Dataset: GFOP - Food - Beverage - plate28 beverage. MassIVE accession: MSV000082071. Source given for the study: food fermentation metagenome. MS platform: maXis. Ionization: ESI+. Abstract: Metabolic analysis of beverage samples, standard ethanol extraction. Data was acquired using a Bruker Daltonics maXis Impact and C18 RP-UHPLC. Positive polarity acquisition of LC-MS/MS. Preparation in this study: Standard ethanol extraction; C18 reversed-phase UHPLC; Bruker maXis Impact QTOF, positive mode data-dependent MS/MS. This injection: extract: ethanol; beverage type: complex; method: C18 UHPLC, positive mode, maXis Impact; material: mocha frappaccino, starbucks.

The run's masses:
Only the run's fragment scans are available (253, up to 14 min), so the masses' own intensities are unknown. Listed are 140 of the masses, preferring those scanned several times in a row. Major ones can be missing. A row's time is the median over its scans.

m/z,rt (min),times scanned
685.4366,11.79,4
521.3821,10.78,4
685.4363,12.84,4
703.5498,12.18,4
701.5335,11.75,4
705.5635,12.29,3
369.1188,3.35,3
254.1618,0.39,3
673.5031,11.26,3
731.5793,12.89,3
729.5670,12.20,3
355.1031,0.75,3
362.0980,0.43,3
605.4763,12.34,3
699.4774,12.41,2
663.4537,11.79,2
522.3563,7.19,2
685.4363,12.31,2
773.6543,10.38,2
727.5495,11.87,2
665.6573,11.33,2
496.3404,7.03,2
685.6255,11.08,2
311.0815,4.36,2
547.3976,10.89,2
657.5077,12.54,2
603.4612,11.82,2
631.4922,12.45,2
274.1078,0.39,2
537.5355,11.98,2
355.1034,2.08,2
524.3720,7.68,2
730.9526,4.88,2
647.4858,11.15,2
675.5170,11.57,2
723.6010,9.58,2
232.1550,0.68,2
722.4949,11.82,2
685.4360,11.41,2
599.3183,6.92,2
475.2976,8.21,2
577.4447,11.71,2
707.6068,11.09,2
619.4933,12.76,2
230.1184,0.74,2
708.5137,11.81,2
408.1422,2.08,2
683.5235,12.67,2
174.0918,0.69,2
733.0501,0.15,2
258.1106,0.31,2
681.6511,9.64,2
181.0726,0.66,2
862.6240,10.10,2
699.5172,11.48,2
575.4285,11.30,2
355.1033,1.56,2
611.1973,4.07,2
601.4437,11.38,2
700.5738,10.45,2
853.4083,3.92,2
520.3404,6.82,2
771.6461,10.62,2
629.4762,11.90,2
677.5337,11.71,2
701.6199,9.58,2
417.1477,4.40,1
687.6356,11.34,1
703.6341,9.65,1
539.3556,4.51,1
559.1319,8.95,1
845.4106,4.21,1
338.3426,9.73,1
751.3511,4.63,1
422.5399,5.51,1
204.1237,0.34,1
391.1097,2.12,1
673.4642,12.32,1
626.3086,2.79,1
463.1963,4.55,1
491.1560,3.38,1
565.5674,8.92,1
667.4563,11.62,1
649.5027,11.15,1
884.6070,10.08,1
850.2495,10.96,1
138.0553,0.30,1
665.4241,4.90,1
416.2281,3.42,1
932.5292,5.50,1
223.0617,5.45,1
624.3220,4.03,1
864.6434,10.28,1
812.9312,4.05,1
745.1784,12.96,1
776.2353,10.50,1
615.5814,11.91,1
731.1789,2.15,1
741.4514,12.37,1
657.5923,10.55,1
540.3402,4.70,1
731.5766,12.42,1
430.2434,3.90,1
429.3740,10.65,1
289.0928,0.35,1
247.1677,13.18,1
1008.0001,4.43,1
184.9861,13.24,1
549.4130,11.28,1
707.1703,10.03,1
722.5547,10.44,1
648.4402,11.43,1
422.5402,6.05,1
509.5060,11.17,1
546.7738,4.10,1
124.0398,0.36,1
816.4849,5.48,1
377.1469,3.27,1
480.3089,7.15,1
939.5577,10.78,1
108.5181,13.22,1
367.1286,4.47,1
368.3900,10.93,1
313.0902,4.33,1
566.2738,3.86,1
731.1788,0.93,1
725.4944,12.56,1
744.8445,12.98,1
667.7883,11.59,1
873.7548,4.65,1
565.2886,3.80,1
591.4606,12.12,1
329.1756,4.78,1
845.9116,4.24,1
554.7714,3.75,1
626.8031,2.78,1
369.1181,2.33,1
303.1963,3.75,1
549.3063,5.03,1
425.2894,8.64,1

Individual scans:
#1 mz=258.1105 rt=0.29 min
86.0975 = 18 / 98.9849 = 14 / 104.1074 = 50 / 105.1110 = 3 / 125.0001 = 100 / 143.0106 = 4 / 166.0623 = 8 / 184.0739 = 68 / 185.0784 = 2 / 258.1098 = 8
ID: Level 2: Glycero-3-phosphocholine | C8H20NO6P | [M+H]+ | C[N+](C)(C)CCOP(=O)([O-])OCC(O)CO.
Annotated peaks: 86.0975 C5H12N+; 98.9849 H4O4P+; 104.1074 C5H14NO+ choline; 125.0001 C2H6O4P+; 184.0739 C5H15NO4P+ phosphocholine head group; 258.1098 precursor

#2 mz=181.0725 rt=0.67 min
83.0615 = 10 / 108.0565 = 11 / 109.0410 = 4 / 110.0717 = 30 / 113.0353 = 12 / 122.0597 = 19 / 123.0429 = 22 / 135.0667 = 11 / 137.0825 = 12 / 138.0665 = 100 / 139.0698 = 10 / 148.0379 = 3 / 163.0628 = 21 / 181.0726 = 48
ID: Putatively Theobromine (C7H8N4O2, [M+H]+): c12c(=O)[nH]c(=O)n(C)c1ncn2C.
Annotated peaks: 83.0615 C4H7N2+ loss of C3H2N2O2; 108.0565 C5H6N3+ loss of C2H3NO2; 109.0410 C5H5N2O+ loss of C2H4N2O; 110.0717 C5H8N3+ loss of C2HNO2; 113.0353 C4H5N2O2+ loss of C3H4N2; 123.0429 C5H5N3O+•; 135.0667 C6H7N4+ loss of CH2O2; 137.0825 C6H9N4+ loss of CO2; 138.0665 C6H8N3O+ loss of HNCO; 163.0628 C7H7N4O+ loss of H2O; 181.0726 precursor

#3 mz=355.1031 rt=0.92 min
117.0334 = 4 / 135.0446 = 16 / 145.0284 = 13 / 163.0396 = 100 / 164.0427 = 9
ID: Neutral formula C16H18O9 ([M+H]+); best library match Chlorogenic Acid, SMILES O=C(C=Cc1ccc(O)c(O)c1)OC1CC(O)(C(=O)O)CC(O)C1O. The spectrum does not separate it from Cryptochlorogenic acid (O=C(C=Cc1ccc(O)c(O)c1)OC1C(O)CC(O)(C(=O)O)CC1O).
Annotated peaks: 117.0334 C8H5O+; 135.0446 C8H7O2+; 145.0284 C9H5O2+; 163.0396 C9H7O3+

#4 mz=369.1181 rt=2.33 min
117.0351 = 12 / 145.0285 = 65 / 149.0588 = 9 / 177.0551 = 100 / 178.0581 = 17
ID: 3-O-Feruloylquinic acid, COc1cc(C=CC(=O)OC2CC(O)(C(=O)O)CC(O)C2O)ccc1O or a close isomer (C17H20O9, [M+H]+). Confidence 0.95.
Candidates for C17H20O9 [M+H]+, with the chance of each: 3-O-Feruloylquinic acid, COc1cc(C=CC(=O)OC2CC(O)(C(=O)O)CC(O)C2O)ccc1O (0.34); COc1ccc(C=CC(=O)OC2CC(O)(C(=O)O)CC(O)C2O)cc1O (0.08); 4-Feruloylquinic acid, COc1cc(C=CC(=O)OC2C(O)CC(O)(C(=O)O)CC2O)ccc1O (0.04); none of these (0.54)
Annotated peaks: 145.0285 C9H5O2+; 177.0551 C10H9O3+

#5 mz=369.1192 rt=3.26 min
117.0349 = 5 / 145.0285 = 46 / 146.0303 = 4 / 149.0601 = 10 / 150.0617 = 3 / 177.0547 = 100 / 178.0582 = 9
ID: 4-Feruloylquinic acid, C17H20O9, [M+H]+, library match (level 2). SMILES c1(C=CC(=O)OC2C(O)CC(O)(C(=O)O)CC2O)ccc(O)c(OC)c1 Alternative with the same formula: 3-O-Feruloylquinic acid (COc1cc(C=CC(=O)OC2CC(O)(C(=O)O)CC(O)C2O)ccc1O).
Annotated peaks: 117.0349 C8H5O+; 145.0285 C9H5O2+; 149.0601 C9H9O2+; 177.0547 C10H9O3+

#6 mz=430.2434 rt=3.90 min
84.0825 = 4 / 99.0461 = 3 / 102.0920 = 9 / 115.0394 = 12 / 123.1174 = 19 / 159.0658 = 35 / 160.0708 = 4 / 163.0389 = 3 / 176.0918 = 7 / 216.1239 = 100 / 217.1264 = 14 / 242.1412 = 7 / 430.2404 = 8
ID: [M+H]+ of C21H35NO8, probably COC(=O)CCC(=O)OCCN1C(C)(C)CC(OC(=O)CCC(=O)OC)CC1(C)C. Confidence 0.78.
Candidates for C21H35NO8 [M+H]+, with the chance of each: COC(=O)CCC(=O)OCCN1C(C)(C)CC(OC(=O)CCC(=O)OC)CC1(C)C (0.78); none of these (0.22)
Annotated peaks: 102.0920 C5H12NO+; 115.0394 C5H7O3+ (*C(=O)CCC(=O)OC); 123.1174 C9H15+; 159.0658 C7H11O4+ (*CCOC(=O)CCC(=O)OC); 176.0918 C7H14NO4+; 216.1239 C10H18NO4+; 430.2404 precursor

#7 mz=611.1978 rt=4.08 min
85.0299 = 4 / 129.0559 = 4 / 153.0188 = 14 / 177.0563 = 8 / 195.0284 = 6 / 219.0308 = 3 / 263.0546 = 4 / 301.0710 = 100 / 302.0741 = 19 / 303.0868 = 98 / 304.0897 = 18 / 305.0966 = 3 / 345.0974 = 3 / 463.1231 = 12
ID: Tentative: Hesperidin (C28H34O15, [M+H]+), COc1ccc(C2CC(=O)c3c(O)cc(OC4OC(COC5OC(C)C(O)C(O)C5O)C(O)C(O)C4O)cc3O2)cc1O, or a close isomer. The isomer Neohesperidin (COc1ccc(C2CC(=O)c3c(O)cc(OC4OC(CO)C(O)C(O)C4OC4OC(C)C(O)C(O)C4O)cc3O2)cc1O) fits about as well.
Annotated peaks: 129.0559 C6H9O3+; 153.0188 C7H5O4+; 177.0563 C10H9O3+; 219.0308 C11H7O5+; 301.0710 C16H13O6+; 303.0868 C16H15O6+; 305.0966 C23H13O+; 345.0974 C18H17O7+

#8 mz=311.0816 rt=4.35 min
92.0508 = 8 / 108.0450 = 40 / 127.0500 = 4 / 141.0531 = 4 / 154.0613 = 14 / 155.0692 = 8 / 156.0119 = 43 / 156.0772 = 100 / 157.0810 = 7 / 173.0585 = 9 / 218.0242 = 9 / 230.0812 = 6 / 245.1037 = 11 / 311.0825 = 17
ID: [M+H]+ of C12H14N4O4S, probably Sulfadimethoxine, COc1cc(NS(=O)(=O)c2ccc(N)cc2)nc(OC)n1. Confidence 0.79.
Candidates for C12H14N4O4S [M+H]+, with the chance of each: Sulfadimethoxine, COc1cc(NS(=O)(=O)c2ccc(N)cc2)nc(OC)n1 (0.79); sulphamoprine, COc1cc(OC)nc(NS(=O)(=O)c2ccc(N)cc2)n1 (0.09); Sulfadoxine, COc1ncnc(NS(=O)(=O)c2ccc(N)cc2)c1OC (0.05); none of these (0.07)
Annotated peaks: 92.0508 C6H6N+ (*c1ccc(N)cc1); 108.0450 C6H6NO+; 127.0500 C5H7N2O2+; 154.0613 C6H8N3O2+ (*Nc1cc(OC)nc(OC)n1); 156.0119 C6H6NO2S+ (*S(=O)(=O)c1ccc(N)cc1); 156.0772 C6H10N3O2+ (*Nc1cc(OC)nc(OC)n1); 218.0242 C6H8N3O4S+ (*S(=O)(=O)Nc1cc(OC)nc(OC)n1); 245.1037 C12H13N4O2+ loss of H2O2S; 311.0825 precursor

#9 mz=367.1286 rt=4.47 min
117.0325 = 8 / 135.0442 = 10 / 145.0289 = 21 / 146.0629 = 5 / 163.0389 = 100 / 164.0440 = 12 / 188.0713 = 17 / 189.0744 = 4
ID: Level 3: C20H18N2O5 | [M+H]+ | N-Caffeoyltryptophan or isomer | O=C(C=Cc1ccc(O)c(O)c1)NC(Cc1c[nH]c2ccccc12)C(=O)O.
Annotated peaks: 135.0442 C8H7O2+; 145.0289 C9H5O2+; 163.0389 C9H7O3+; 188.0713 C11H10NO2+

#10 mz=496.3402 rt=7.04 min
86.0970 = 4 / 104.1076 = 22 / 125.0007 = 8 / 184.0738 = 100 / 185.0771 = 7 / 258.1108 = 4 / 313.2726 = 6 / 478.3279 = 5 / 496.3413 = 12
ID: LPC 16:0, C24H50NO7P, [M+H]+; lysophosphatidylcholine by its class-specific fragments.
Annotated peaks: 86.0970 C5H12N+; 104.1076 C5H14NO+; 125.0007 C2H6O4P+; 184.0738 C5H15NO4P+; 258.1108 C8H21NO6P+; 496.3413 precursor

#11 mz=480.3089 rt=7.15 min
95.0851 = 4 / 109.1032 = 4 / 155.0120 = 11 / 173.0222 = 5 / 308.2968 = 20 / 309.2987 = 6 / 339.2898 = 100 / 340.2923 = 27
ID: [M+H]+ of LPE 18:1, C23H46NO7P (rule-based lipid annotation).
Annotated peaks: 95.0851 C7H11+; 173.0222 C3H10O6P+; 308.2968 C20H38NO+; 339.2898 C21H39O3+

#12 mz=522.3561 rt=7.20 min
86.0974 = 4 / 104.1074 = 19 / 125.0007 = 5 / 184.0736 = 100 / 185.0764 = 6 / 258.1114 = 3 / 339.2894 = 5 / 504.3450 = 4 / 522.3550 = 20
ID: lysophosphatidylcholine; LPC 18:1; C26H52NO7P; [M+H]+. The chain is known only by its carbons and double bonds.
Annotated peaks: 104.1074 C5H14NO+; 125.0007 C2H6O4P+; 184.0736 C5H15NO4P+; 339.2894 C21H39O3+; 522.3550 precursor

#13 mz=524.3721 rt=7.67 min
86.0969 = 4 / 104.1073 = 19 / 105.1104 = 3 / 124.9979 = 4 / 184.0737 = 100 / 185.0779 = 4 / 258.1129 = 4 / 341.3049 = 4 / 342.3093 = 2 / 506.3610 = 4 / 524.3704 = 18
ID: LPC 18:0, C26H54NO7P, [M+H]+; lysophosphatidylcholine by its class-specific fragments. Branching and the place of the chain on the backbone are not determined.
Annotated peaks: 86.0969 C5H12N+; 104.1073 C5H14NO+; 184.0737 C5H15NO4P+; 506.3610 C26H53NO6P+ loss of H2O; 524.3704 precursor

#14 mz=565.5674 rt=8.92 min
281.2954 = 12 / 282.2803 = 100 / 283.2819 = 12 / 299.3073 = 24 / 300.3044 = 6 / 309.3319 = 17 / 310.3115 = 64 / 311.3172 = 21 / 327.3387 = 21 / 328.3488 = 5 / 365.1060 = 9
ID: [M+H]+ of C36H72N2O2; a weak lead is N-[2-(hexadecanoylamino)ethyl]octadecanamide, CCCCCCCCCCCCCCCCCC(=O)NCCNC(=O)CCCCCCCCCCCCCCC or something close to it. Confidence 0.52.
Annotated peaks: 281.2954 C18H37N2+; 282.2803 C18H36NO+; 299.3073 C18H39N2O+; 310.3115 C20H40NO+; 327.3387 C20H43N2O+

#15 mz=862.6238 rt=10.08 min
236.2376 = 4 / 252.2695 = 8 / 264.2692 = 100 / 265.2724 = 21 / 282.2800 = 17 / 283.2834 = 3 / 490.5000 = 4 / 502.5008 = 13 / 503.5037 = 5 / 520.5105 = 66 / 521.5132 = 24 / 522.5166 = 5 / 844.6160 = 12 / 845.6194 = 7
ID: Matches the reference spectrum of Hex2Cer 18:1;O2/16:0: C46H87NO13, ion [M+H]+.
Annotated peaks: 252.2695 C17H34N+; 264.2692 C18H34N+; 282.2800 C18H36NO+; 490.5000 C33H64NO+; 502.5008 C34H64NO+; 520.5105 C34H66NO2+; 844.6160 C46H86NO12+ loss of H2O

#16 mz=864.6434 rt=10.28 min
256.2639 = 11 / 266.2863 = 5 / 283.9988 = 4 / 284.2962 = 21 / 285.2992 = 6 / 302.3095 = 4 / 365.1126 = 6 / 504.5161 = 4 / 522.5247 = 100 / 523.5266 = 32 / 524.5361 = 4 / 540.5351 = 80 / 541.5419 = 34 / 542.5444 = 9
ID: A weak lead: Hex2Cer 34:0;O2, C46H89NO13, [M+H]+. Confidence 0.63.
Annotated peaks: 256.2639 C16H34NO+; 266.2863 C18H36N+; 284.2962 C18H38NO+; 522.5247 C34H68NO2+; 540.5351 C34H70NO3+

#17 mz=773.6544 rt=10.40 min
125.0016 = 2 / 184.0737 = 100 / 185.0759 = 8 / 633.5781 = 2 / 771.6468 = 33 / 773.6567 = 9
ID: [M+H]+ of SM 39:1;O2, C44H89N2O6P (rule-based lipid annotation).
Annotated peaks: 184.0737 C5H15NO4P+; 773.6567 precursor

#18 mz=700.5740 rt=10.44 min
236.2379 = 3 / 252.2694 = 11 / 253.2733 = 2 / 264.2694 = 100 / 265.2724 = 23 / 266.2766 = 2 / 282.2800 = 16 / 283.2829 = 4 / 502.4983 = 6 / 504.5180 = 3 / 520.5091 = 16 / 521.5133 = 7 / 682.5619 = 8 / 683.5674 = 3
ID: Fragments are those of a hexosylceramide. Mass fits HexCer 18:1;O2/16:0, C40H77NO8, as [M+H]+.
Annotated peaks: 252.2694 C17H34N+; 264.2694 C18H34N+; 282.2800 C18H36NO+; 502.4983 C34H64NO+; 520.5091 C34H66NO2+; 682.5619 C40H76NO7+ loss of H2O

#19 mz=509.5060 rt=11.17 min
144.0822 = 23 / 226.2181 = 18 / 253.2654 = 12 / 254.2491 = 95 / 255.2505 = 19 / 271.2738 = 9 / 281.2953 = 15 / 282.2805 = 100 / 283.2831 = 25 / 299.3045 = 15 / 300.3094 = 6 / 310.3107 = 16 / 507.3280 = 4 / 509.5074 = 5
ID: [M+H]+ of C32H64N2O2; a weak lead is N-[2-(tetradecanoylamino)ethyl]hexadecanamide, CCCCCCCCCCCCCCCC(=O)NCCNC(=O)CCCCCCCCCCCCC or something close to it. Confidence 0.50.
Annotated peaks: 226.2181 C14H28NO+; 253.2654 C16H33N2+; 254.2491 C16H32NO+; 281.2953 C18H37N2+; 282.2805 C18H36NO+; 310.3107 C20H40NO+; 509.5074 precursor

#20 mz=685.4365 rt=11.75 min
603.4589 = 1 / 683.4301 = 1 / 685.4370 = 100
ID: [M+Na]+ of C42H63O4P, probably Tris(2,4-di-tert-butylphenyl)phosphate, CC(C)(C)c1ccc(OP(=O)(Oc2ccc(C(C)(C)C)cc2C(C)(C)C)Oc2ccc(C(C)(C)C)cc2C(C)(C)C)c(C(C)(C)C)c1. Confidence 0.78. Class: Organic phosphoric acids and derivatives. Another ion of the same compound would help confirm this.
Annotated peaks: 603.4589 C42H60NaO+ loss of H3O3P

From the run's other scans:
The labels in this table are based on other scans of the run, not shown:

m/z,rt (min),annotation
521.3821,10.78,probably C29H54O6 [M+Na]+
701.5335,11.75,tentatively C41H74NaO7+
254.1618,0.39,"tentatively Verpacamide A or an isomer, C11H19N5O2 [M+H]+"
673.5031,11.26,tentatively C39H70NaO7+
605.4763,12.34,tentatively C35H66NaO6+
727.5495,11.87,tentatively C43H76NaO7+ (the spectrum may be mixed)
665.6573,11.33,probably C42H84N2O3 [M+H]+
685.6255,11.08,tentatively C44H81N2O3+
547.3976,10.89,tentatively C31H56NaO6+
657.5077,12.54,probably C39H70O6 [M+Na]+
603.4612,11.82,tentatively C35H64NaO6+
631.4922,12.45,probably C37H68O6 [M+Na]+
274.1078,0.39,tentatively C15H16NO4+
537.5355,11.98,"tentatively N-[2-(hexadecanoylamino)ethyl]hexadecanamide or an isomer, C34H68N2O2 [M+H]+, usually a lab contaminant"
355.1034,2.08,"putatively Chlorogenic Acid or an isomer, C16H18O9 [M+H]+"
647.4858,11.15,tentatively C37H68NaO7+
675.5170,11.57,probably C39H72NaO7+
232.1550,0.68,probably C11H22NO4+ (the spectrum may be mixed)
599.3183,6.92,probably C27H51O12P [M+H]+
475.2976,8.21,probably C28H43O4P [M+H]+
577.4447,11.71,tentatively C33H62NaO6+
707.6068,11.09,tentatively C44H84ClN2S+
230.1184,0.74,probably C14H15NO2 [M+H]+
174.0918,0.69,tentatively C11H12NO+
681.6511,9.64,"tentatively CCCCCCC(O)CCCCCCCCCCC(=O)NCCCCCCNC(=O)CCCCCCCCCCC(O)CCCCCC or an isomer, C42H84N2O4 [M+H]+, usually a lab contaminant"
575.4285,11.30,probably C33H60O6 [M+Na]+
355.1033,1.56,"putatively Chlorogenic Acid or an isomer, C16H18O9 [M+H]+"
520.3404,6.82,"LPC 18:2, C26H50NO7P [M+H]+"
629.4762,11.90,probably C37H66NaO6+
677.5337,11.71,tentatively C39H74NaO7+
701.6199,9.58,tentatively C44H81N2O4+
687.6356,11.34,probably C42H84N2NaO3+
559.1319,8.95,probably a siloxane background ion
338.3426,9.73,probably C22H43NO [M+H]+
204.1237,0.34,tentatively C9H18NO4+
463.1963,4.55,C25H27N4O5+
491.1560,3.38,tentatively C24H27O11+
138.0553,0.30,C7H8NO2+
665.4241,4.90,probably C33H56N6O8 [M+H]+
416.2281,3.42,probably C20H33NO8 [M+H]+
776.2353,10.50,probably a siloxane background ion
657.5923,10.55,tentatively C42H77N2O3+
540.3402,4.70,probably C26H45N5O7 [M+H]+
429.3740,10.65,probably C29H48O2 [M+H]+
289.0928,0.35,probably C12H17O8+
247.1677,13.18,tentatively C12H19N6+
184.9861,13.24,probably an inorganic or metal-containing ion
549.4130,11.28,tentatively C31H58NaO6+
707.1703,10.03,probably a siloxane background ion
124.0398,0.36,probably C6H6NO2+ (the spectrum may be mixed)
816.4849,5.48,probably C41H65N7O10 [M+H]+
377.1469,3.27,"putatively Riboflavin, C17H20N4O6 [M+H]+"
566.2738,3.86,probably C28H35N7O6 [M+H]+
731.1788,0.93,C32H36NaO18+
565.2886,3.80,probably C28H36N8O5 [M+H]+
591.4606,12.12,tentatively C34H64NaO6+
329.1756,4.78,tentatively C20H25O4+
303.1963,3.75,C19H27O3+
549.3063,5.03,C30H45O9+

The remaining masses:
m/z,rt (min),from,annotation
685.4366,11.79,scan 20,"likely Tris(2,4-di-tert-butylphenyl)phosphate, C42H63O4P [M+Na]+, usually a lab contaminant"
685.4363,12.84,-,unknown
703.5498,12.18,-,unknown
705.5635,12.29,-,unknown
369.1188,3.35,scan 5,"putatively 4-Feruloylquinic acid or an isomer, C17H20O9 [M+H]+"
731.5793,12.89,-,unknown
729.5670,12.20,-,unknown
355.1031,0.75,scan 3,"putatively Chlorogenic Acid or an isomer, C16H18O9 [M+H]+"
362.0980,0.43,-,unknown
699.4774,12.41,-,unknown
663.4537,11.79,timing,"probably [M+H]+ of the molecule that gives 685.4366 (likely Tris(2,4-di-tert-butylphenyl)phosphate), usually a lab contaminant"
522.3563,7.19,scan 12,"LPC 18:1, C26H52NO7P [M+H]+"
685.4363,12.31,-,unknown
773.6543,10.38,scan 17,"SM 39:1;O2, C44H89N2O6P [M+H]+"
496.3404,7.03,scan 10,"LPC 16:0, C24H50NO7P [M+H]+"
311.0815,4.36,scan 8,"likely Sulfadimethoxine, C12H14N4O4S [M+H]+, often an added standard"
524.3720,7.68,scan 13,"LPC 18:0, C26H54NO7P [M+H]+"
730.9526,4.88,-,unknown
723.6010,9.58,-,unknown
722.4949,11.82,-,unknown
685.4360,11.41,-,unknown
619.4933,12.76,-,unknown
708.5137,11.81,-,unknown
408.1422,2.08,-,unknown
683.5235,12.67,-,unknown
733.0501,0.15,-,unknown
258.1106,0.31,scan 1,"putatively Glycero-3-phosphocholine, C8H20NO6P [M+H]+"
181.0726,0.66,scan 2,"putatively Theobromine, C7H8N4O2 [M+H]+"
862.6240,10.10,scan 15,"putatively Hex2Cer 18:1;O2/16:0, C46H87NO13 [M+H]+"
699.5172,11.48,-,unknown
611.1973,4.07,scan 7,"tentatively Hesperidin or an isomer, C28H34O15 [M+H]+"
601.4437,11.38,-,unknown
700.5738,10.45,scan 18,"HexCer 18:1;O2/16:0, C40H77NO8 [M+H]+"
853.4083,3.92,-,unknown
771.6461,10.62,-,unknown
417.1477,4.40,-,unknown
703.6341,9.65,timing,"probably [M+Na]+ of the molecule that gives 681.6511 (C42H84N2O4), usually a lab contaminant"
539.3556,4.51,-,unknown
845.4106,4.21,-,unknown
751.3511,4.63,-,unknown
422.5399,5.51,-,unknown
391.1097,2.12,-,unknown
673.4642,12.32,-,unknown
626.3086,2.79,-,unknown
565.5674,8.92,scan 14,"tentatively N-[2-(hexadecanoylamino)ethyl]octadecanamide or an isomer, C36H72N2O2 [M+H]+, usually a lab contaminant"
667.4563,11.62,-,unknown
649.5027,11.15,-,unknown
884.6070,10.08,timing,probably [M+Na]+ of the molecule that gives 862.6240 (putatively Hex2Cer 18:1;O2/16:0)
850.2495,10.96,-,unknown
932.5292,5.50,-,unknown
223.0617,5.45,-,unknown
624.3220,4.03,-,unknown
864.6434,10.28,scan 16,"tentatively Hex2Cer 34:0;O2, C46H89NO13 [M+H]+"
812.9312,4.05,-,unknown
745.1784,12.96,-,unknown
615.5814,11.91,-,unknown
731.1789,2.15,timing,probably [2M+Na]+ of the molecule that gives 355.1034 (putatively Chlorogenic Acid or an isomer)
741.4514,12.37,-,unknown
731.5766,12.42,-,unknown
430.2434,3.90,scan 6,"likely COC(=O)CCC(=O)OCCN1C(C)(C)CC(OC(=O)CCC(=O)OC)CC1(C)C, C21H35NO8 [M+H]+, usually a lab contaminant"
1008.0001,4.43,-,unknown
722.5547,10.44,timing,probably [M+Na]+ of the molecule that gives 700.5738 (HexCer 18:1;O2/16:0)
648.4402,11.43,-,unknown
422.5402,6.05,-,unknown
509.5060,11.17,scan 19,"tentatively N-[2-(tetradecanoylamino)ethyl]hexadecanamide or an isomer, C32H64N2O2 [M+H]+, usually a lab contaminant"
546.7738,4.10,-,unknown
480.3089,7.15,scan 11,"LPE 18:1, C23H46NO7P [M+H]+"
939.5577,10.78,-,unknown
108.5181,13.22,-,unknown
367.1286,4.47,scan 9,"tentatively N-Caffeoyltryptophan or an isomer, C20H18N2O5 [M+H]+"
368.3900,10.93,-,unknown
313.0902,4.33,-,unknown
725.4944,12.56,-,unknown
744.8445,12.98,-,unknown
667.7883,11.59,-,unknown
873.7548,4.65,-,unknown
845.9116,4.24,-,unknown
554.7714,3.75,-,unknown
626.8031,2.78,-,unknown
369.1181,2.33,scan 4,"3-O-Feruloylquinic acid or an isomer, C17H20O9 [M+H]+"
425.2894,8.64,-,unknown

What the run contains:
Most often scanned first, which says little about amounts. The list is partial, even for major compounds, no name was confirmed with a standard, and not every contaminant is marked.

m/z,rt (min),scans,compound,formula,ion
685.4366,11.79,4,"likely Tris(2,4-di-tert-butylphenyl)phosphate, usually a lab contaminant",C42H63O4P,[M+Na]+
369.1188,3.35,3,putatively 4-Feruloylquinic acid or an isomer,C17H20O9,[M+H]+
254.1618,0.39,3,tentatively Verpacamide A or an isomer,C11H19N5O2,[M+H]+
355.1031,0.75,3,putatively Chlorogenic Acid or an isomer,C16H18O9,[M+H]+
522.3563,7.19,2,LPC 18:1,C26H52NO7P,[M+H]+
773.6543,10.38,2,SM 39:1;O2,C44H89N2O6P,[M+H]+
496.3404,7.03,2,LPC 16:0,C24H50NO7P,[M+H]+
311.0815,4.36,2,"likely Sulfadimethoxine, often an added standard",C12H14N4O4S,[M+H]+
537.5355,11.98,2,"tentatively N-[2-(hexadecanoylamino)ethyl]hexadecanamide or an isomer, usually a lab contaminant",C34H68N2O2,[M+H]+
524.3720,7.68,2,LPC 18:0,C26H54NO7P,[M+H]+
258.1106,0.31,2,putatively Glycero-3-phosphocholine,C8H20NO6P,[M+H]+
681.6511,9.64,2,"tentatively CCCCCCC(O)CCCCCCCCCCC(=O)NCCCCCCNC(=O)CCCCCCCCCCC(O)CCCCCC or an isomer, usually a lab contaminant",C42H84N2O4,[M+H]+
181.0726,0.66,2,putatively Theobromine,C7H8N4O2,[M+H]+
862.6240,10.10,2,putatively Hex2Cer 18:1;O2/16:0,C46H87NO13,[M+H]+
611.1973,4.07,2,tentatively Hesperidin or an isomer,C28H34O15,[M+H]+
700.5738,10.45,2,HexCer 18:1;O2/16:0,C40H77NO8,[M+H]+
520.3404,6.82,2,LPC 18:2,C26H50NO7P,[M+H]+
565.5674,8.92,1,"tentatively N-[2-(hexadecanoylamino)ethyl]octadecanamide or an isomer, usually a lab contaminant",C36H72N2O2,[M+H]+
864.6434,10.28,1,tentatively Hex2Cer 34:0;O2,C46H89NO13,[M+H]+
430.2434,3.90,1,"likely COC(=O)CCC(=O)OCCN1C(C)(C)CC(OC(=O)CCC(=O)OC)CC1(C)C, usually a lab contaminant",C21H35NO8,[M+H]+
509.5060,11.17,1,"tentatively N-[2-(tetradecanoylamino)ethyl]hexadecanamide or an isomer, usually a lab contaminant",C32H64N2O2,[M+H]+
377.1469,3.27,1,putatively Riboflavin,C17H20N4O6,[M+H]+
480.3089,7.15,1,LPE 18:1,C23H46NO7P,[M+H]+
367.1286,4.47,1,tentatively N-Caffeoyltryptophan or an isomer,C20H18N2O5,[M+H]+
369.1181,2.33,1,3-O-Feruloylquinic acid or an isomer,C17H20O9,[M+H]+